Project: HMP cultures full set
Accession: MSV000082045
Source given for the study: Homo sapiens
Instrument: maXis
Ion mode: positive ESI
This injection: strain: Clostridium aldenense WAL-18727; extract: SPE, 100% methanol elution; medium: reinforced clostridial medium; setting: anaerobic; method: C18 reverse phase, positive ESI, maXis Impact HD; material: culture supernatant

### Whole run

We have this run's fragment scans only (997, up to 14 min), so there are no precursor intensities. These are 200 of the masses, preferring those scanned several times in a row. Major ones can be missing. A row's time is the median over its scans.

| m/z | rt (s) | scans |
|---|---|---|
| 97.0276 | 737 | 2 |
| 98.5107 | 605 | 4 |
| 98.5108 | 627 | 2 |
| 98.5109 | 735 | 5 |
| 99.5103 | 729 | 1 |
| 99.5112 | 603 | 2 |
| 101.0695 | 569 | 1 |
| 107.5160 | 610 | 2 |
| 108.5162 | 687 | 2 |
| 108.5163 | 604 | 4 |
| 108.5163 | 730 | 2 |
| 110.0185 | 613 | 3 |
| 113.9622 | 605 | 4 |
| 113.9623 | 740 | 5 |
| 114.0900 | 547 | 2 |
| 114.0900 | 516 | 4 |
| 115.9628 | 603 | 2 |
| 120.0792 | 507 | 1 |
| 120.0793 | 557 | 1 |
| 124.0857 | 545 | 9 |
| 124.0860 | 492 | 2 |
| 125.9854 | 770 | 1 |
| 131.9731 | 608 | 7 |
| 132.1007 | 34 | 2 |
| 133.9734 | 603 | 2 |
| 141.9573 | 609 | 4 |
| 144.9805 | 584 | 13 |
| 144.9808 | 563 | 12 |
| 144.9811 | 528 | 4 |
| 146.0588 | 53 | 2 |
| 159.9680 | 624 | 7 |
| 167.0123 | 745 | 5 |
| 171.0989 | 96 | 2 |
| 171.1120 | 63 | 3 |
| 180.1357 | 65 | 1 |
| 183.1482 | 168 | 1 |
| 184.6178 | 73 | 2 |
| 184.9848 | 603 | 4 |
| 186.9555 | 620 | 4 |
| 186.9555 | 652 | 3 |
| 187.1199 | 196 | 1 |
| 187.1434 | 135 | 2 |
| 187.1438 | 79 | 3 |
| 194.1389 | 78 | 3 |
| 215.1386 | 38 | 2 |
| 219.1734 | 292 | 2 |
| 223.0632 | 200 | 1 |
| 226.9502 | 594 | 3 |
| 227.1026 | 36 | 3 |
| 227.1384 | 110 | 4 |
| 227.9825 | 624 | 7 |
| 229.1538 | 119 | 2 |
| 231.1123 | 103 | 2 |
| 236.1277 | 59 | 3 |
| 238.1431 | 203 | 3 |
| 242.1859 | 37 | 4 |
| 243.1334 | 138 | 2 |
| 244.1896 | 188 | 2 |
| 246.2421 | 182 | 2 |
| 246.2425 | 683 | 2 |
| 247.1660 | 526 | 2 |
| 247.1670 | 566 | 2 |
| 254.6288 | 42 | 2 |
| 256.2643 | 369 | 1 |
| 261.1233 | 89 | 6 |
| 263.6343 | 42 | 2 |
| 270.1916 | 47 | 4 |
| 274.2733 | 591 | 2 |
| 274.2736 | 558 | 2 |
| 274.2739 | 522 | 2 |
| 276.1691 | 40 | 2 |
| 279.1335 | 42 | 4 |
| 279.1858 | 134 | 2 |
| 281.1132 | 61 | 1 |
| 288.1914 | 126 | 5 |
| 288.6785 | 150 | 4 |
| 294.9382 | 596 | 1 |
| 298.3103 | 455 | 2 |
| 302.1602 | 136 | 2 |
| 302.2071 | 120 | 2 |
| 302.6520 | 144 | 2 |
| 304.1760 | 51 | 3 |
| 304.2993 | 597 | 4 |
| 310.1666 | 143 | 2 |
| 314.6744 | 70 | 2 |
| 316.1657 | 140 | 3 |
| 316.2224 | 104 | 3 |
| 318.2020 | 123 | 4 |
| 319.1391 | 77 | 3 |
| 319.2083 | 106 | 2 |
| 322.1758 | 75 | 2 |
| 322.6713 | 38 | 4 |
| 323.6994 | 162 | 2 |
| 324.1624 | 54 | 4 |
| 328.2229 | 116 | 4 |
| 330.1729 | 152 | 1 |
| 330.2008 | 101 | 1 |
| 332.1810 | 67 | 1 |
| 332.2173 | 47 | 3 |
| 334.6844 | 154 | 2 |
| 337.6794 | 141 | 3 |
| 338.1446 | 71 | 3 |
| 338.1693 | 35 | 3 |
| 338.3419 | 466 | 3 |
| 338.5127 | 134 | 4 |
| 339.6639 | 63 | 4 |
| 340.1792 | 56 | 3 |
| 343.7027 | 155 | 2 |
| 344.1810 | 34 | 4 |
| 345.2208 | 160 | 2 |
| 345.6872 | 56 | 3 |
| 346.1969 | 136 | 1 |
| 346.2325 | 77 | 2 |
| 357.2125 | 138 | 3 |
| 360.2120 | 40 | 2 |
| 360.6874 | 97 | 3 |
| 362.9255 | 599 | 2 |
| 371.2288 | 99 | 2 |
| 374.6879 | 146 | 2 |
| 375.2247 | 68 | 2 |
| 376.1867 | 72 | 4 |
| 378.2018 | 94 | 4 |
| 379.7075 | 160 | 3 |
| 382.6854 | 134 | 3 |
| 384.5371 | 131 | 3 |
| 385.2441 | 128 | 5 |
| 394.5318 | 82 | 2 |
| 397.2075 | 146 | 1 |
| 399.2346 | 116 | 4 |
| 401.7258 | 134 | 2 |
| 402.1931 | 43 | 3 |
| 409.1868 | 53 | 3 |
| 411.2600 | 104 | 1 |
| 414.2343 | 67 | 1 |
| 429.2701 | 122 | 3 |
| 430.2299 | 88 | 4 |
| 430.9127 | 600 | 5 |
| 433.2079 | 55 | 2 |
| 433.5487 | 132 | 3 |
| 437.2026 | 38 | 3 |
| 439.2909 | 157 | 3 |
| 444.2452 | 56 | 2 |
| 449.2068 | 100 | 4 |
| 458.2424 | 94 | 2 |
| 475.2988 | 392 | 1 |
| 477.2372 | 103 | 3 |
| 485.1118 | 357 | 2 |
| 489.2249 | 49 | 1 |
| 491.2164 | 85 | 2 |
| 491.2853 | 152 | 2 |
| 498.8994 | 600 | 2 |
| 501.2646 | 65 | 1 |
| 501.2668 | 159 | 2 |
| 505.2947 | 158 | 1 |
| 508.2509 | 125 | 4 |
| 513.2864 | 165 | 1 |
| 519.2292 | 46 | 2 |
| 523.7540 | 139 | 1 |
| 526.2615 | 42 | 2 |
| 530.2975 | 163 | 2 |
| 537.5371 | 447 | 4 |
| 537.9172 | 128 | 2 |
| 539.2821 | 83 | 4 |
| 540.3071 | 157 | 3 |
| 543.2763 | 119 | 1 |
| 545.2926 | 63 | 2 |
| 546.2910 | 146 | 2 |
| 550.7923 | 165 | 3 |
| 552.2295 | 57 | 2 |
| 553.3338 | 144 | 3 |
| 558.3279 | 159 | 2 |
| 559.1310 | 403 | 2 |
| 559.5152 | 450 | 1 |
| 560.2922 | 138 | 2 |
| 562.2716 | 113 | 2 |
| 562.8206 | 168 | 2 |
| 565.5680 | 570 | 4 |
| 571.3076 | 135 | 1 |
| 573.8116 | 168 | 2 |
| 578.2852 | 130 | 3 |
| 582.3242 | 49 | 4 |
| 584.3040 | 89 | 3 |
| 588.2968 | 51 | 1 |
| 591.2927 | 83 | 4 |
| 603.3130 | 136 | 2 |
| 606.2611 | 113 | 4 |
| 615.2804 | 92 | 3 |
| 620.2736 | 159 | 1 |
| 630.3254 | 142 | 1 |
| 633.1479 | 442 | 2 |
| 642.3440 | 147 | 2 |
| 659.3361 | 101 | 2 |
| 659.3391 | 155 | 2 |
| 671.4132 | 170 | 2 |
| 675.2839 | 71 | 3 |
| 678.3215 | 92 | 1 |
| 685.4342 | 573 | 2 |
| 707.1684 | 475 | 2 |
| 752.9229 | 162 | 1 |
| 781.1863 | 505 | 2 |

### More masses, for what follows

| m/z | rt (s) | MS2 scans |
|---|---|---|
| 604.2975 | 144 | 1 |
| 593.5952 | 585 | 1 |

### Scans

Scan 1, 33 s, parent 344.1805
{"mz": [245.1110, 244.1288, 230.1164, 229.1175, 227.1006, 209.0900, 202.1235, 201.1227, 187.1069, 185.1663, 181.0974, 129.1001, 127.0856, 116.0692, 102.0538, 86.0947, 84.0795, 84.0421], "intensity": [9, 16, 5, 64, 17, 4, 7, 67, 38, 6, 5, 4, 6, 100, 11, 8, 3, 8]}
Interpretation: [M+H]+ of C15H25N3O6; a weak lead is Val-Glu-Pro, CC(C)C(N)C(=O)NC(CCC(=O)O)C(=O)N1CCCC1C(=O)O or something close to it. Estimated probability 0.62.
Peak formulas, by exact mass:
  102.0538: C4H8NO2+
  116.0692: C5H10NO2+
  127.0856: C6H11N2O+
  181.0974: C9H13N2O2+
  187.1069: C8H15N2O3+
  201.1227: C9H17N2O3+
  227.1006: C10H15N2O4+
  229.1175: C10H17N2O4+
  230.1164: C14H16NO2+
  244.1288: C10H18N3O4+
  245.1110: C10H17N2O5+ (loss of C5H9NO)

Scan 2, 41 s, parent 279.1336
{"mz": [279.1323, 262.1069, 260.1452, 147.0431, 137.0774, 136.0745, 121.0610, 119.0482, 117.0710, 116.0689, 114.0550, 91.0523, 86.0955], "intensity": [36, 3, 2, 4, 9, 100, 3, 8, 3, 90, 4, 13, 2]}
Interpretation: Putatively tyrosyl-proline (C14H18N2O4, [M+H]+): NC(Cc1ccc(O)cc1)C(=O)N1CCCC1C(=O)O.
Peak formulas, by exact mass:
  86.0955: C5H12N+
  114.0550: C5H8NO2+
  119.0482: C8H7O+
  121.0610: C3H9N2O3+
  136.0745: C8H10NO+ tyrosine immonium
  147.0431: C9H7O2+
  262.1069: C14H16NO4+ (loss of NH3)
  279.1323: C14H19N2O4+ (precursor)

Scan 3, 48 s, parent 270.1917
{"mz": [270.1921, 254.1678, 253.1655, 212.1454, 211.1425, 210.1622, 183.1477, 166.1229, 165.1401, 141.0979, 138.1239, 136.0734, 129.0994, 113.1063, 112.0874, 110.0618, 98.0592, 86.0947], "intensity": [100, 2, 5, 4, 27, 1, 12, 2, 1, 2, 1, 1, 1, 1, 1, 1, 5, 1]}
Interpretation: C12H24N5O2+; most likely C12H23N5O2 as [M+H]+. No structure assigned. Estimated probability 0.96. Likely class: Carboxylic acids and derivatives.
Ranked candidates for C12H23N5O2 [M+H]+:
  0.44 cyclo(L-Leu-Arg), CC(C)CC1NC(=O)C(CCCNC(=N)N)NC1=O
  0.07 CCC(C)C1NC(=O)C(CCCNC(=N)N)NC1=O (in silico)
  0.49 other
Peak formulas, by exact mass:
  98.0592: C5H8NO+
  112.0874: C5H10N3+
  166.1229: C10H16NO+
  183.1477: C10H19N2O+ (loss of C2H5N3O)
  211.1425: C11H19N2O2+ (loss of CH5N3)
  253.1655: C12H21N4O2+ (loss of NH3)
  270.1921: C12H24N5O2+ (precursor)

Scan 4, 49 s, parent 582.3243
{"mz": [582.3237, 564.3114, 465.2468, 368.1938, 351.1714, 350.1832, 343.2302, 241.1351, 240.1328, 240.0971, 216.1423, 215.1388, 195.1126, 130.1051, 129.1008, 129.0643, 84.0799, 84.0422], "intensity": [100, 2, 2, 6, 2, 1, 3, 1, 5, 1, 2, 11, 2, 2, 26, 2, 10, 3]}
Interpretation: C26H44N7O8+; most likely C26H43N7O8 as [M+H]+. No structure assigned. Estimated probability 0.98.
Peak formulas, by exact mass:
  84.0799: C5H10N+
  195.1126: C10H15N2O2+
  215.1388: C10H19N2O3+
  240.1328: C11H18N3O3+
  343.2302: C11H31N6O6+
  368.1938: C16H26N5O5+
  564.3114: C26H42N7O7+ (loss of H2O)
  582.3237: C26H44N7O8+ (precursor)

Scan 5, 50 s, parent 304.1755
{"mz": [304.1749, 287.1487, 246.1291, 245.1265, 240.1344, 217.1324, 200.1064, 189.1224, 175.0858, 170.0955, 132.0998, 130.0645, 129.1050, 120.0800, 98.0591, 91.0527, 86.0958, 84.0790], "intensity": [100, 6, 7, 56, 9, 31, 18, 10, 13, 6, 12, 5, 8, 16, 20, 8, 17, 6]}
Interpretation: Likely N=C(N)NCCCC1NC(=O)C(Cc2ccccc2)NC1=O or a close isomer (C15H21N5O2, [M+H]+). Estimated probability 0.74. Likely class: Carboxylic acids and derivatives.
Peak formulas, by exact mass:
  86.0958: C5H12N+
  91.0527: C7H7+
  98.0591: C5H8NO+
  120.0800: C8H10N+
  130.0645: C9H8N+
  170.0955: C12H12N+
  175.0858: C10H11N2O+
  200.1064: C13H14NO+
  217.1324: C13H17N2O+ (loss of C2H5N3O)
  240.1344: C14H16N4+•
  287.1487: C15H19N4O2+ (loss of NH3)
  304.1749: C15H22N5O2+ (precursor)

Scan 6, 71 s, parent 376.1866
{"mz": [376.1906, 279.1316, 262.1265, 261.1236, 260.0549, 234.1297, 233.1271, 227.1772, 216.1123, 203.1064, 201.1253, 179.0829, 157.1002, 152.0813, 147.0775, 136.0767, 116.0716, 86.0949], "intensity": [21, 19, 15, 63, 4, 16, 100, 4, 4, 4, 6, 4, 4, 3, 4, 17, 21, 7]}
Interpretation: Likely Pro-Tyr-Pro, O=C(NC(Cc1ccc(O)cc1)C(=O)N1CCCC1C(=O)O)C1CCCN1 or a close isomer (C19H25N3O5, [M+H]+). Estimated probability 0.71.
Peak formulas, by exact mass:
  157.1002: C12H13+
  203.1064: C13H15O2+
  233.1271: C13H17N2O2+
  261.1236: C14H17N2O3+
  279.1316: C14H19N2O4+ (loss of C5H7NO)

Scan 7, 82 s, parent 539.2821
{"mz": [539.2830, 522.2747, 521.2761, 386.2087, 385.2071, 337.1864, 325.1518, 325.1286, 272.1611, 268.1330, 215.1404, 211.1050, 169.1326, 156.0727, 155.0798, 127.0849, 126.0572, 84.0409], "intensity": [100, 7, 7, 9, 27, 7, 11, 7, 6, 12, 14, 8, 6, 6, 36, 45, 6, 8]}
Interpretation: C24H39N6O8+; most likely C24H38N6O8 as [M+H]+. No structure assigned. Estimated probability 0.92. Likely class: Polypeptides. A better scan would help confirm this.
Ranked candidates for C24H38N6O8 [M+H]+:
  0.18 CC(C)C(NC(=O)C1CCCN1C(=O)CNC(=O)C1CC(O)CN1C(=O)C1CCCN1C(=O)CN)C(=O)O (in silico)
  0.82 other
Peak formulas, by exact mass:
  169.1326: C9H17N2O+
  215.1404: C13H17N3+•
  268.1330: C17H18NO2+
  325.1286: C16H21O7+
  385.2071: C17H29N4O6+
  522.2747: C24H38N6O7+•
  539.2830: C24H39N6O8+ (precursor)

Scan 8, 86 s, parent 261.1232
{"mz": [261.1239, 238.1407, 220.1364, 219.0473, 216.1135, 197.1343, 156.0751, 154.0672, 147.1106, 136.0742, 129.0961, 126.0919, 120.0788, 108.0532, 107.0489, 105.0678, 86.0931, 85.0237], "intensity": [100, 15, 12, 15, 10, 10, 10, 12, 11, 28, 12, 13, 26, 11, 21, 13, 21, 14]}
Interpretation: C14H17N2O3+; most likely C14H16N2O3 as [M+H]+. No structure assigned.

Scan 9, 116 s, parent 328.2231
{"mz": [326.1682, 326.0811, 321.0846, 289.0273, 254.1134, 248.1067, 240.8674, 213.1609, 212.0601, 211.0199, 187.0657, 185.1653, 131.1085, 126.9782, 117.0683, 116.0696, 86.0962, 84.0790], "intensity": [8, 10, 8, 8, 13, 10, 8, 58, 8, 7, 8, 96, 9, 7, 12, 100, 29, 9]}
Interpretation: C16H30N3O4+; most likely C16H29N3O4 as [M+H]+. No structure assigned. Estimated probability 0.83. Likely class: Carboxylic acids and derivatives.
Ranked candidates for C16H29N3O4 [M+H]+:
  0.18 Ile-Val-Pro, CCC(C)C(N)C(=O)NC(C(=O)N1CCCC1C(=O)O)C(C)C
  0.13 Leu-Val-Pro, CC(C)CC(N)C(=O)NC(C(=O)N1CCCC1C(=O)O)C(C)C
  0.11 Val-Leu-Pro, CC(C)CC(NC(=O)C(N)C(C)C)C(=O)N1CCCC1C(=O)O
  0.11 Val-Ile-Pro, CCC(C)C(NC(=O)C(N)C(C)C)C(=O)N1CCCC1C(=O)O
  0.47 other
Peak formulas, by exact mass:
  86.0962: C5H12N+
  116.0696: C5H10NO2+
  185.1653: C10H21N2O+

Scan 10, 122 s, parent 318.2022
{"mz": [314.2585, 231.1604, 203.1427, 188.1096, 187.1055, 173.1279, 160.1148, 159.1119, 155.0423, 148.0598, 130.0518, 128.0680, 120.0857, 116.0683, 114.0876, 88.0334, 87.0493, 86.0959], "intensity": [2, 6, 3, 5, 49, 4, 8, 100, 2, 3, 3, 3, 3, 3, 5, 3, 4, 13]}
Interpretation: C14H28N3O5+; most likely C14H27N3O5 as [M+H]+. No structure assigned. Estimated probability 0.89. Likely class: Carboxylic acids and derivatives. A better scan would help confirm this.
Peak formulas, by exact mass:
  86.0959: C5H12N+
  159.1119: C7H15N2O2+

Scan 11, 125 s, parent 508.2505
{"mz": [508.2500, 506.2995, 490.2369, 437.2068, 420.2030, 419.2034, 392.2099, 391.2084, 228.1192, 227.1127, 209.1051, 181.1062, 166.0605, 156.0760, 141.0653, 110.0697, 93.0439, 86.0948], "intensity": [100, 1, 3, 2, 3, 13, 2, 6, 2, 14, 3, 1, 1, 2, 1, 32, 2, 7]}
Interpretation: C22H34N7O7+; most likely C22H33N7O7 as [M+H]+. No structure assigned. Estimated probability 0.93.
Ranked candidates for C22H33N7O7 [M+H]+:
  0.21 CCC(C)C(NC(=O)CNC(=O)C1CCC(=O)N1)C(=O)NC(Cc1cnc[nH]1)C(=O)NC(C)C(=O)O (in silico)
  0.79 other
Peak formulas, by exact mass:
  93.0439: C5H5N2+
  110.0697: C5H8N3+
  141.0653: C6H9N2O2+
  156.0760: C6H10N3O2+
  181.1062: C7H17O5+
  209.1051: C14H13N2+
  391.2084: C18H27N6O4+
  419.2034: C19H27N6O5+ (loss of C3H7NO2)
  490.2369: C22H32N7O6+ (loss of H2O)
  508.2500: C22H34N7O7+ (precursor)

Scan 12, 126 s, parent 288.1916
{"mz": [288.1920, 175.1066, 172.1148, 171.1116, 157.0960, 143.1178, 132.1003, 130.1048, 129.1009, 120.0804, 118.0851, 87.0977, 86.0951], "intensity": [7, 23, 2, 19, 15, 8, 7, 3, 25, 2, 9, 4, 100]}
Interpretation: C13H26N3O4+; most likely C13H25N3O4 as [M+H]+. No structure assigned. Estimated probability 1.00.
Ranked candidates for C13H25N3O4 [M+H]+:
  0.10 Gly-Val-Leu, CC(C)CC(NC(=O)C(NC(=O)CN)C(C)C)C(=O)O
  0.08 Gly-Leu-Val, CC(C)CC(NC(=O)CN)C(=O)NC(C(=O)O)C(C)C
  0.07 Leu-Gly-Val, CC(C)CC(N)C(=O)NCC(=O)NC(C(=O)O)C(C)C
  0.06 Gly-Ile-Val, CCC(C)C(NC(=O)CN)C(=O)NC(C(=O)O)C(C)C
  0.05 Gly-Val-Ile, CCC(C)C(NC(=O)C(NC(=O)CN)C(C)C)C(=O)O
  0.64 other
Peak formulas, by exact mass:
  86.0951: C5H12N+
  118.0851: C5H12NO2+
  129.1009: C6H13N2O+
  132.1003: C6H14NO2+
  143.1178: C7H15N2O+
  157.0960: C7H13N2O2+
  171.1116: C8H15N2O2+
  175.1066: C7H15N2O3+
  288.1920: C13H26N3O4+ (precursor)

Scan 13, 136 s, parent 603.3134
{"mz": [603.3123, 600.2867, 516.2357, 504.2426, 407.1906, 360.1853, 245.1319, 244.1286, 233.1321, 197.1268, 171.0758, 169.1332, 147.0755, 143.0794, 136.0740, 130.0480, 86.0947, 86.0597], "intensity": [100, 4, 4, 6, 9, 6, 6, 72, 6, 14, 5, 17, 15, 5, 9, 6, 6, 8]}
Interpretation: Likely CC(C)C(N)C(=O)N1CCCC1C(=O)NC(Cc1ccc(O)cc1)C(=O)N1CCCC1C(=O)NC(CCC(N)=O)C(=O)O or a close isomer (C29H42N6O8, [M+H]+). Estimated probability 0.74.
Peak formulas, by exact mass:
  86.0597: C4H8NO+
  136.0740: C6H8N4+•
  147.0755: C5H11N2O3+
  169.1332: C9H17N2O+
  171.0758: C7H11N2O3+
  233.1321: C18H17+
  244.1286: C10H18N3O4+
  360.1853: C14H26N5O6+
  407.1906: C19H27N4O6+
  504.2426: C24H34N5O7+ (loss of C5H9NO)
  603.3123: C29H43N6O8+ (precursor)

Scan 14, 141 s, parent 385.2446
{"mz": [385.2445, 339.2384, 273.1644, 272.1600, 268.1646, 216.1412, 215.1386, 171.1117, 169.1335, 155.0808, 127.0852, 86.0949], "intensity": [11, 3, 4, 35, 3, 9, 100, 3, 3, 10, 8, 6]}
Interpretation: C18H33N4O5+; most likely C18H32N4O5 as [M+H]+. No structure assigned. Estimated probability 0.99. Likely class: Polypeptides.
Ranked candidates for C18H32N4O5 [M+H]+:
  0.11 CCC(C)C(N)C(=O)NCC(=O)N1CCCC1C(=O)NC(C(=O)O)C(C)C (in silico)
  0.11 CC(C)CC(N)C(=O)NCC(=O)N1CCCC1C(=O)NC(C(=O)O)C(C)C (in silico)
  0.78 other
Peak formulas, by exact mass:
  127.0852: C6H11N2O+
  155.0808: C7H11N2O2+
  215.1386: C10H19N2O3+
  272.1600: C12H22N3O4+
  385.2445: C18H33N4O5+ (precursor)

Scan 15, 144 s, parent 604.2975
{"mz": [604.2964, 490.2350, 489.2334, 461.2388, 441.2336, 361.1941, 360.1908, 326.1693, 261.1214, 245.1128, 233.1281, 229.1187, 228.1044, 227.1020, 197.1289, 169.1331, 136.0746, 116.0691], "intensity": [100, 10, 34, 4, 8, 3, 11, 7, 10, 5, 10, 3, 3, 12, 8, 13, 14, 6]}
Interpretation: Likely beta-casochemotide-1, CC(C)C(NC(=O)C1CCCN1C(=O)C(N)Cc1ccc(O)cc1)C(=O)NC(CCC(=O)O)C(=O)N1CCCC1C(=O)O or a close isomer (C29H41N5O9, [M+H]+). Estimated probability 0.76. Likely class: Polypeptides.
Peak formulas, by exact mass:
  136.0746: C8H10NO+
  169.1331: C9H17N2O+
  197.1289: C10H17N2O2+
  227.1020: C10H15N2O4+
  229.1187: C10H17N2O4+
  233.1281: C13H17N2O2+
  245.1128: C10H17N2O5+
  261.1214: C14H17N2O3+
  326.1693: C15H24N3O5+
  360.1908: C19H26N3O4+
  441.2336: C20H33N4O7+
  489.2334: C24H33N4O7+
  604.2964: C29H42N5O9+ (precursor)

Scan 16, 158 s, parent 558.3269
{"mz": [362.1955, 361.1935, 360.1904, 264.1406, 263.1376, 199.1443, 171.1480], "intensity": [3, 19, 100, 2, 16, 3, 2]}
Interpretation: Likely CC(C)C(N)C(=O)NC(C(=O)N1CCCC1C(=O)N1CCCC1C(=O)NC(Cc1ccccc1)C(=O)O)C(C)C or a close isomer (C29H43N5O6, [M+H]+). Estimated probability 0.78.
Peak formulas, by exact mass:
  263.1376: C14H19N2O3+
  360.1904: C19H26N3O4+

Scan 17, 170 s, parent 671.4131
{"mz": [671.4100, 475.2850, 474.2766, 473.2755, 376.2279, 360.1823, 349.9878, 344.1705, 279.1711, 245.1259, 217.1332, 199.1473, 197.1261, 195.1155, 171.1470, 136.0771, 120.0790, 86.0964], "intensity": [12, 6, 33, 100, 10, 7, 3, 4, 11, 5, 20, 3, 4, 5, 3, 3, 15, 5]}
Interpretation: [M+H]+ of C35H54N6O7; a weak lead is CC(C)CC(NC(=O)C(Cc1ccccc1)NC(=O)C1CCCN1C(=O)C1CCCN1C(=O)C(NC(=O)C(N)C(C)C)C(C)C)C(=O)O or something close to it. Estimated probability 0.55.
Peak formulas, by exact mass:
  86.0964: C5H12N+
  195.1155: C15H15+
  217.1332: C13H17N2O+
  279.1711: C15H23N2O3+
  376.2279: C25H30NO2+
  473.2755: C25H37N4O5+
  671.4100: C35H55N6O7+ (precursor)

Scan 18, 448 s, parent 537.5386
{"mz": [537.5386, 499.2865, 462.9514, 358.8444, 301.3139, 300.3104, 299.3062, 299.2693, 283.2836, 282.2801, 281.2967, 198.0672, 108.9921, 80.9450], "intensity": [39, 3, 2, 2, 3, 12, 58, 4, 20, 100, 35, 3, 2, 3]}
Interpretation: C34H69N2O2+; most likely C34H68N2O2 as [M+H]+. No structure assigned. A better scan would help confirm this. Estimated probability 0.76.
Ranked candidates for C34H68N2O2 [M+H]+:
  0.46 N-[2-(hexadecanoylamino)ethyl]hexadecanamide, CCCCCCCCCCCCCCCC(=O)NCCNC(=O)CCCCCCCCCCCCCCC
  0.54 other
Peak formulas, by exact mass:
  282.2801: C18H36NO+
  299.2693: C17H35N2O2+
  299.3062: C18H39N2O+
  537.5386: C34H69N2O2+ (precursor)

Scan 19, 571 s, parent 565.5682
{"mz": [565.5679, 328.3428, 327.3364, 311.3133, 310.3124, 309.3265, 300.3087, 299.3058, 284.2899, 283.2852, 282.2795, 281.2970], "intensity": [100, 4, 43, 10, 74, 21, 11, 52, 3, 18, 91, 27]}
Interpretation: Likely N-[2-(hexadecanoylamino)ethyl]octadecanamide, CCCCCCCCCCCCCCCCCC(=O)NCCNC(=O)CCCCCCCCCCCCCCC or a close isomer (C36H72N2O2, [M+H]+). Estimated probability 0.73.
Peak formulas, by exact mass:
  282.2795: C18H36NO+
  299.3058: C18H39N2O+
  309.3265: C20H41N2+
  327.3364: C20H43N2O+
  565.5679: C36H73N2O2+ (precursor)

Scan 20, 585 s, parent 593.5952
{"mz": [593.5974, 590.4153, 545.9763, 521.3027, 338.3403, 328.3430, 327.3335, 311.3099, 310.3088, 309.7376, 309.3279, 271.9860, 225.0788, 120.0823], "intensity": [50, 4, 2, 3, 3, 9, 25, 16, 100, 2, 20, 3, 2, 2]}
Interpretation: Likely CCCCCCCCCCCCCCCCCC(=O)NCCNC(=O)CCCCCCCCCCCCCCCCC or a close isomer (C38H76N2O2, [M+H]+). Estimated probability 0.73.
Peak formulas, by exact mass:
  309.3279: C20H41N2+
  310.3088: C20H40NO+
  327.3335: C20H43N2O+
  593.5974: C38H77N2O2+ (precursor)

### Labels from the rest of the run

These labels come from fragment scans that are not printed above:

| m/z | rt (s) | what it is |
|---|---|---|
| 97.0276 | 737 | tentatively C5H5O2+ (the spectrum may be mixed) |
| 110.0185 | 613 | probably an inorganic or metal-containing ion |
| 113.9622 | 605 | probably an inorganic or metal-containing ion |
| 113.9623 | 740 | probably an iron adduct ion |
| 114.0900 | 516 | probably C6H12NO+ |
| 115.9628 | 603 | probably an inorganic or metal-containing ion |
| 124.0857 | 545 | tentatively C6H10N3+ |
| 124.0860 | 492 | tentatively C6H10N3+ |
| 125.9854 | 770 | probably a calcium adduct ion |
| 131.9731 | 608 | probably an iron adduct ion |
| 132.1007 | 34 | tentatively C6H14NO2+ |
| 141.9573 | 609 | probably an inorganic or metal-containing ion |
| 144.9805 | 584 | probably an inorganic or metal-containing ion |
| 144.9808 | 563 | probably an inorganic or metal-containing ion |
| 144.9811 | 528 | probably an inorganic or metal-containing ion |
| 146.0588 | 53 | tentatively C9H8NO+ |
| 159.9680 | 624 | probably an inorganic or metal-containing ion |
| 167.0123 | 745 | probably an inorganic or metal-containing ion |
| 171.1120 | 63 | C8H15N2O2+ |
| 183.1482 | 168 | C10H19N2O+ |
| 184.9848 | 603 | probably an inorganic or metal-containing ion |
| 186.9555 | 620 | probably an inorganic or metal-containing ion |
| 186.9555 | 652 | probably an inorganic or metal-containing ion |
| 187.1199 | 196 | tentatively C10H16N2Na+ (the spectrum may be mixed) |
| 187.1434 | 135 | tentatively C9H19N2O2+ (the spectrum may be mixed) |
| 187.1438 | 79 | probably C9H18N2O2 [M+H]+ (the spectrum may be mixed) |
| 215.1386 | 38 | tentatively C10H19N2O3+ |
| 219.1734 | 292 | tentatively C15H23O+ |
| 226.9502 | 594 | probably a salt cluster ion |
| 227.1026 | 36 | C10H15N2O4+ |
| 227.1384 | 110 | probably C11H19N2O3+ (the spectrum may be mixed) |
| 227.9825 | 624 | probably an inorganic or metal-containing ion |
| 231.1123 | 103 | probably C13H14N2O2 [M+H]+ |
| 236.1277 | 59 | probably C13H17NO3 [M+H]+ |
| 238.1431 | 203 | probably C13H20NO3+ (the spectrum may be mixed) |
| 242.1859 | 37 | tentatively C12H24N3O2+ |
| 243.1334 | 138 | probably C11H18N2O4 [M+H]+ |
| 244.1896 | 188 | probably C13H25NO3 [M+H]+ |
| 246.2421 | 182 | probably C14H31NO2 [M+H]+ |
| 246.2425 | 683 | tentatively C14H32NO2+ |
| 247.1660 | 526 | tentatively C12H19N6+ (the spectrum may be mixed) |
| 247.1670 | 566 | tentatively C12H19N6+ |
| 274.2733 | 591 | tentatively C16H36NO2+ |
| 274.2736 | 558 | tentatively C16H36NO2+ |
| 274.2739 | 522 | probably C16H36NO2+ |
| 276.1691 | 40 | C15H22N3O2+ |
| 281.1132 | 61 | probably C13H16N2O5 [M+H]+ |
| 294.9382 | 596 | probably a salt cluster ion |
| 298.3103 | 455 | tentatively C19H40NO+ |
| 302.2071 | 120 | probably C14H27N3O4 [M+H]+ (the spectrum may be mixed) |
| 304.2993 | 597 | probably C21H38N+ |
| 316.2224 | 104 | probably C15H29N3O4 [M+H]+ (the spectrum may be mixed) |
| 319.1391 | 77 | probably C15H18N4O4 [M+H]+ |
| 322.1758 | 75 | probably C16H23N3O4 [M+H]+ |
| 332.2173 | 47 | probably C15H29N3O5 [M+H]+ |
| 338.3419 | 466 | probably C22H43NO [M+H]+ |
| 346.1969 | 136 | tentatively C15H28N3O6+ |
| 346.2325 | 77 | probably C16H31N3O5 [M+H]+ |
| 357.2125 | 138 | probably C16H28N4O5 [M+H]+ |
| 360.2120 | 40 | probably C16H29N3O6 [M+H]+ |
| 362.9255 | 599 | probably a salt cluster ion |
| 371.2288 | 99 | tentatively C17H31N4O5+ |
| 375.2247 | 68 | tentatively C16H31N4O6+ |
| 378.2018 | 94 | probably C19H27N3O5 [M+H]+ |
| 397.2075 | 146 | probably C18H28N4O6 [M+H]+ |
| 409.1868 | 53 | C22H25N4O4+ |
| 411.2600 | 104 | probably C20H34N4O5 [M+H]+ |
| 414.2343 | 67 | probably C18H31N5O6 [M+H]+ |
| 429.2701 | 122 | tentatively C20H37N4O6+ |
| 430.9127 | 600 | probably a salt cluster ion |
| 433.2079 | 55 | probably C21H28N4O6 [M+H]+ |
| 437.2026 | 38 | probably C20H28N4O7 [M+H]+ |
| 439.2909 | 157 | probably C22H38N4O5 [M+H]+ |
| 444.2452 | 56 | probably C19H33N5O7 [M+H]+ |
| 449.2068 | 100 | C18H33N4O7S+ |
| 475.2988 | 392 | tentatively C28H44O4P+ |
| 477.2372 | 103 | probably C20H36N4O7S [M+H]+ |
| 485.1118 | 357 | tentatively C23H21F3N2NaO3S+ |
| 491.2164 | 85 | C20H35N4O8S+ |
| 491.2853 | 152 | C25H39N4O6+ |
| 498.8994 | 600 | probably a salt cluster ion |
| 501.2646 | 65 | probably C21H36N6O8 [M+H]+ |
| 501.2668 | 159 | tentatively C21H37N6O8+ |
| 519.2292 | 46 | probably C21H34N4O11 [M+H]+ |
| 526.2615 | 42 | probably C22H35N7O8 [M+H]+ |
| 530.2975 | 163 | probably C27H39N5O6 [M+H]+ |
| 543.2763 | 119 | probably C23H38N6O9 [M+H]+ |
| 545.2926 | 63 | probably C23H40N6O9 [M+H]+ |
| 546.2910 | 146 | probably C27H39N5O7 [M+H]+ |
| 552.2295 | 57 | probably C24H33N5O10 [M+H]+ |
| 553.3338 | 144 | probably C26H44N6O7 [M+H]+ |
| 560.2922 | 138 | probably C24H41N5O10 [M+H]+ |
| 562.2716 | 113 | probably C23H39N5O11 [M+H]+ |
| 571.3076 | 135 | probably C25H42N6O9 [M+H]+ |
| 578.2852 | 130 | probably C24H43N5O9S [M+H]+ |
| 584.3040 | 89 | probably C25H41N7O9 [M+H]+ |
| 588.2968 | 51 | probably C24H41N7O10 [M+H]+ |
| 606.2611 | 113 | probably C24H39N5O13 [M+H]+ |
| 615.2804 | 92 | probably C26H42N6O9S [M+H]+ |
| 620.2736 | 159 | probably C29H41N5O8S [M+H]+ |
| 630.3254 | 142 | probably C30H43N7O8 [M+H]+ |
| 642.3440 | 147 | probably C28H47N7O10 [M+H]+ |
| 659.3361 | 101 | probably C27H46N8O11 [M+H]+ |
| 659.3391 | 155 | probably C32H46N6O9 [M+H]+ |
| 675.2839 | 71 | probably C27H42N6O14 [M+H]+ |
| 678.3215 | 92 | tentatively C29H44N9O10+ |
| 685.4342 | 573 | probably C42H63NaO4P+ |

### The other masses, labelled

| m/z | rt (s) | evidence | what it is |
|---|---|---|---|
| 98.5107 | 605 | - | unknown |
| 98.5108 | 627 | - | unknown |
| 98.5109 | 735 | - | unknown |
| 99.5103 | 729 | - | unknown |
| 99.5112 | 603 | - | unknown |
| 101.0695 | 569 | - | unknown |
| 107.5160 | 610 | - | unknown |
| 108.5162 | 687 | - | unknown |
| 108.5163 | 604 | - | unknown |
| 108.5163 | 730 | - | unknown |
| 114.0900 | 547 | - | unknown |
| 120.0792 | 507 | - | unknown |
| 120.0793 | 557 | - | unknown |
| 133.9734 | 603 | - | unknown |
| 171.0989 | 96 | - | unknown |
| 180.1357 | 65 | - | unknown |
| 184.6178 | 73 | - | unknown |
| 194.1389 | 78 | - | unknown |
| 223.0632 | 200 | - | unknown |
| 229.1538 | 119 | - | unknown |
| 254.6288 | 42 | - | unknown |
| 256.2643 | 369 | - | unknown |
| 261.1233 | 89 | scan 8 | probably C14H16N2O3 [M+H]+ |
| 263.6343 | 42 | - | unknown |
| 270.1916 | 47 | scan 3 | probably C12H23N5O2 [M+H]+ |
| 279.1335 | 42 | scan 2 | putatively tyrosyl-proline, C14H18N2O4 [M+H]+ |
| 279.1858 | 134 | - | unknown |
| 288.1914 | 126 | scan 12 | probably C13H25N3O4 [M+H]+ |
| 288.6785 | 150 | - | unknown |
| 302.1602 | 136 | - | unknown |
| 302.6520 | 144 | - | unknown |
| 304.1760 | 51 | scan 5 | likely N=C(N)NCCCC1NC(=O)C(Cc2ccccc2)NC1=O or an isomer, C15H21N5O2 [M+H]+ |
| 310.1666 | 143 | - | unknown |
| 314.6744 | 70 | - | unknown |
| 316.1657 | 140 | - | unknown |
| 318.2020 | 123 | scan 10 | probably C14H27N3O5 [M+H]+ |
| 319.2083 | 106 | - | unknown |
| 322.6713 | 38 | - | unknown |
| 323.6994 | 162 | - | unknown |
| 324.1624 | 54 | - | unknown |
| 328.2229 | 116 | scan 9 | probably C16H29N3O4 [M+H]+ |
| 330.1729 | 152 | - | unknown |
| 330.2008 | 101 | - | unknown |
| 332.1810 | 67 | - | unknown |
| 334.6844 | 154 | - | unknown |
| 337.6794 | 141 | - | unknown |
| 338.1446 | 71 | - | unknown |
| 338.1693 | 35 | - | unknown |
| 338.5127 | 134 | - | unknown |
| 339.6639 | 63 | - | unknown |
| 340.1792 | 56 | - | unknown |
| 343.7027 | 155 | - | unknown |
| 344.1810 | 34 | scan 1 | tentatively Val-Glu-Pro or an isomer, C15H25N3O6 [M+H]+ |
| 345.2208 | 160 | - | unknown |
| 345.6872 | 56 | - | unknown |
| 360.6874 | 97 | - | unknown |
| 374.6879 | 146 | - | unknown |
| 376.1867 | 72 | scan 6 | likely Pro-Tyr-Pro or an isomer, C19H25N3O5 [M+H]+ |
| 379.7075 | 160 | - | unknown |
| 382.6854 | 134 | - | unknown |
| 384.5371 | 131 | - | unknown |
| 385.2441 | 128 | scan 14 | probably C18H32N4O5 [M+H]+ |
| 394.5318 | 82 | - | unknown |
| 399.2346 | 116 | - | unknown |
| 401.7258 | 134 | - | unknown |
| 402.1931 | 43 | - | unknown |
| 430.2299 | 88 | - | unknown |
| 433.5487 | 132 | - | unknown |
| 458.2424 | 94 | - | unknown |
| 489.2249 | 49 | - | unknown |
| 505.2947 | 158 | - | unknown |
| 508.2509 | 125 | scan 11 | probably C22H33N7O7 [M+H]+ |
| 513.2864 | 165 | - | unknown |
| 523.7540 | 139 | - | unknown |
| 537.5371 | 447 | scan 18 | probably C34H68N2O2 [M+H]+ |
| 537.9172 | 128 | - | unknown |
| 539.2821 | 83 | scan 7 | probably C24H38N6O8 [M+H]+ |
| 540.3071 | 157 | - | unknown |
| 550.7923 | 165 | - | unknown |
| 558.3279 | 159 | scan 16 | likely CC(C)C(N)C(=O)NC(C(=O)N1CCCC1C(=O)N1CCCC1C(=O)NC(Cc1ccccc1)C(=O)O)C(C)C or an isomer, C29H43N5O6 [M+H]+ |
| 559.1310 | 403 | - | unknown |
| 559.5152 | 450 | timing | probably [M+Na]+ of the molecule that gives 537.5371 (C34H68N2O2) |
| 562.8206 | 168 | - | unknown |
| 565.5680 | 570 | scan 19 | likely N-[2-(hexadecanoylamino)ethyl]octadecanamide or an isomer, C36H72N2O2 [M+H]+, usually a lab contaminant |
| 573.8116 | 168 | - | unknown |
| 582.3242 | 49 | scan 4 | probably C26H43N7O8 [M+H]+ |
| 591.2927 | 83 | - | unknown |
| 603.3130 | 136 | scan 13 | likely CC(C)C(N)C(=O)N1CCCC1C(=O)NC(Cc1ccc(O)cc1)C(=O)N1CCCC1C(=O)NC(CCC(N)=O)C(=O)O or an isomer, C29H42N6O8 [M+H]+ |
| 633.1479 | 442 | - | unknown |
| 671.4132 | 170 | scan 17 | tentatively CC(C)CC(NC(=O)C(Cc1ccccc1)NC(=O)C1CCCN1C(=O)C1CCCN1C(=O)C(NC(=O)C(N)C(C)C)C(C)C)C(=O)O or an isomer, C35H54N6O7 [M+H]+ |
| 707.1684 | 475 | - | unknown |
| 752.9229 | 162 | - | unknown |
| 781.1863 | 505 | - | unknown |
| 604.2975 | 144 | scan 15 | likely beta-casochemotide-1 or an isomer, C29H41N5O9 [M+H]+ |
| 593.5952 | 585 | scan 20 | likely CCCCCCCCCCCCCCCCCC(=O)NCCNC(=O)CCCCCCCCCCCCCCCCC or an isomer, C38H76N2O2 [M+H]+, usually a lab contaminant |

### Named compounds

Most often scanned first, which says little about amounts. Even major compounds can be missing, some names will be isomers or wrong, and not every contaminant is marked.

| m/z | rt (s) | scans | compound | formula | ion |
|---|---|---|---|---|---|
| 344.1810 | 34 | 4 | tentatively Val-Glu-Pro or an isomer | C15H25N3O6 | [M+H]+ |
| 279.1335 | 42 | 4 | putatively tyrosyl-proline | C14H18N2O4 | [M+H]+ |
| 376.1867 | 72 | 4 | likely Pro-Tyr-Pro or an isomer | C19H25N3O5 | [M+H]+ |
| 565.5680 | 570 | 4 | likely N-[2-(hexadecanoylamino)ethyl]octadecanamide or an isomer, usually a lab contaminant | C36H72N2O2 | [M+H]+ |
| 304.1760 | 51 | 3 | likely N=C(N)NCCCC1NC(=O)C(Cc2ccccc2)NC1=O or an isomer | C15H21N5O2 | [M+H]+ |
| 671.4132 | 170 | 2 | tentatively CC(C)CC(NC(=O)C(Cc1ccccc1)NC(=O)C1CCCN1C(=O)C1CCCN1C(=O)C(NC(=O)C(N)C(C)C)C(C)C)C(=O)O or an isomer | C35H54N6O7 | [M+H]+ |
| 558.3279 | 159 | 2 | likely CC(C)C(N)C(=O)NC(C(=O)N1CCCC1C(=O)N1CCCC1C(=O)NC(Cc1ccccc1)C(=O)O)C(C)C or an isomer | C29H43N5O6 | [M+H]+ |
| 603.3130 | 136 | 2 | likely CC(C)C(N)C(=O)N1CCCC1C(=O)NC(Cc1ccc(O)cc1)C(=O)N1CCCC1C(=O)NC(CCC(N)=O)C(=O)O or an isomer | C29H42N6O8 | [M+H]+ |
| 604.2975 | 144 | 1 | likely beta-casochemotide-1 or an isomer | C29H41N5O9 | [M+H]+ |
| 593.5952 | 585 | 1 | likely CCCCCCCCCCCCCCCCCC(=O)NCCNC(=O)CCCCCCCCCCCCCCCCC or an isomer, usually a lab contaminant | C38H76N2O2 | [M+H]+ |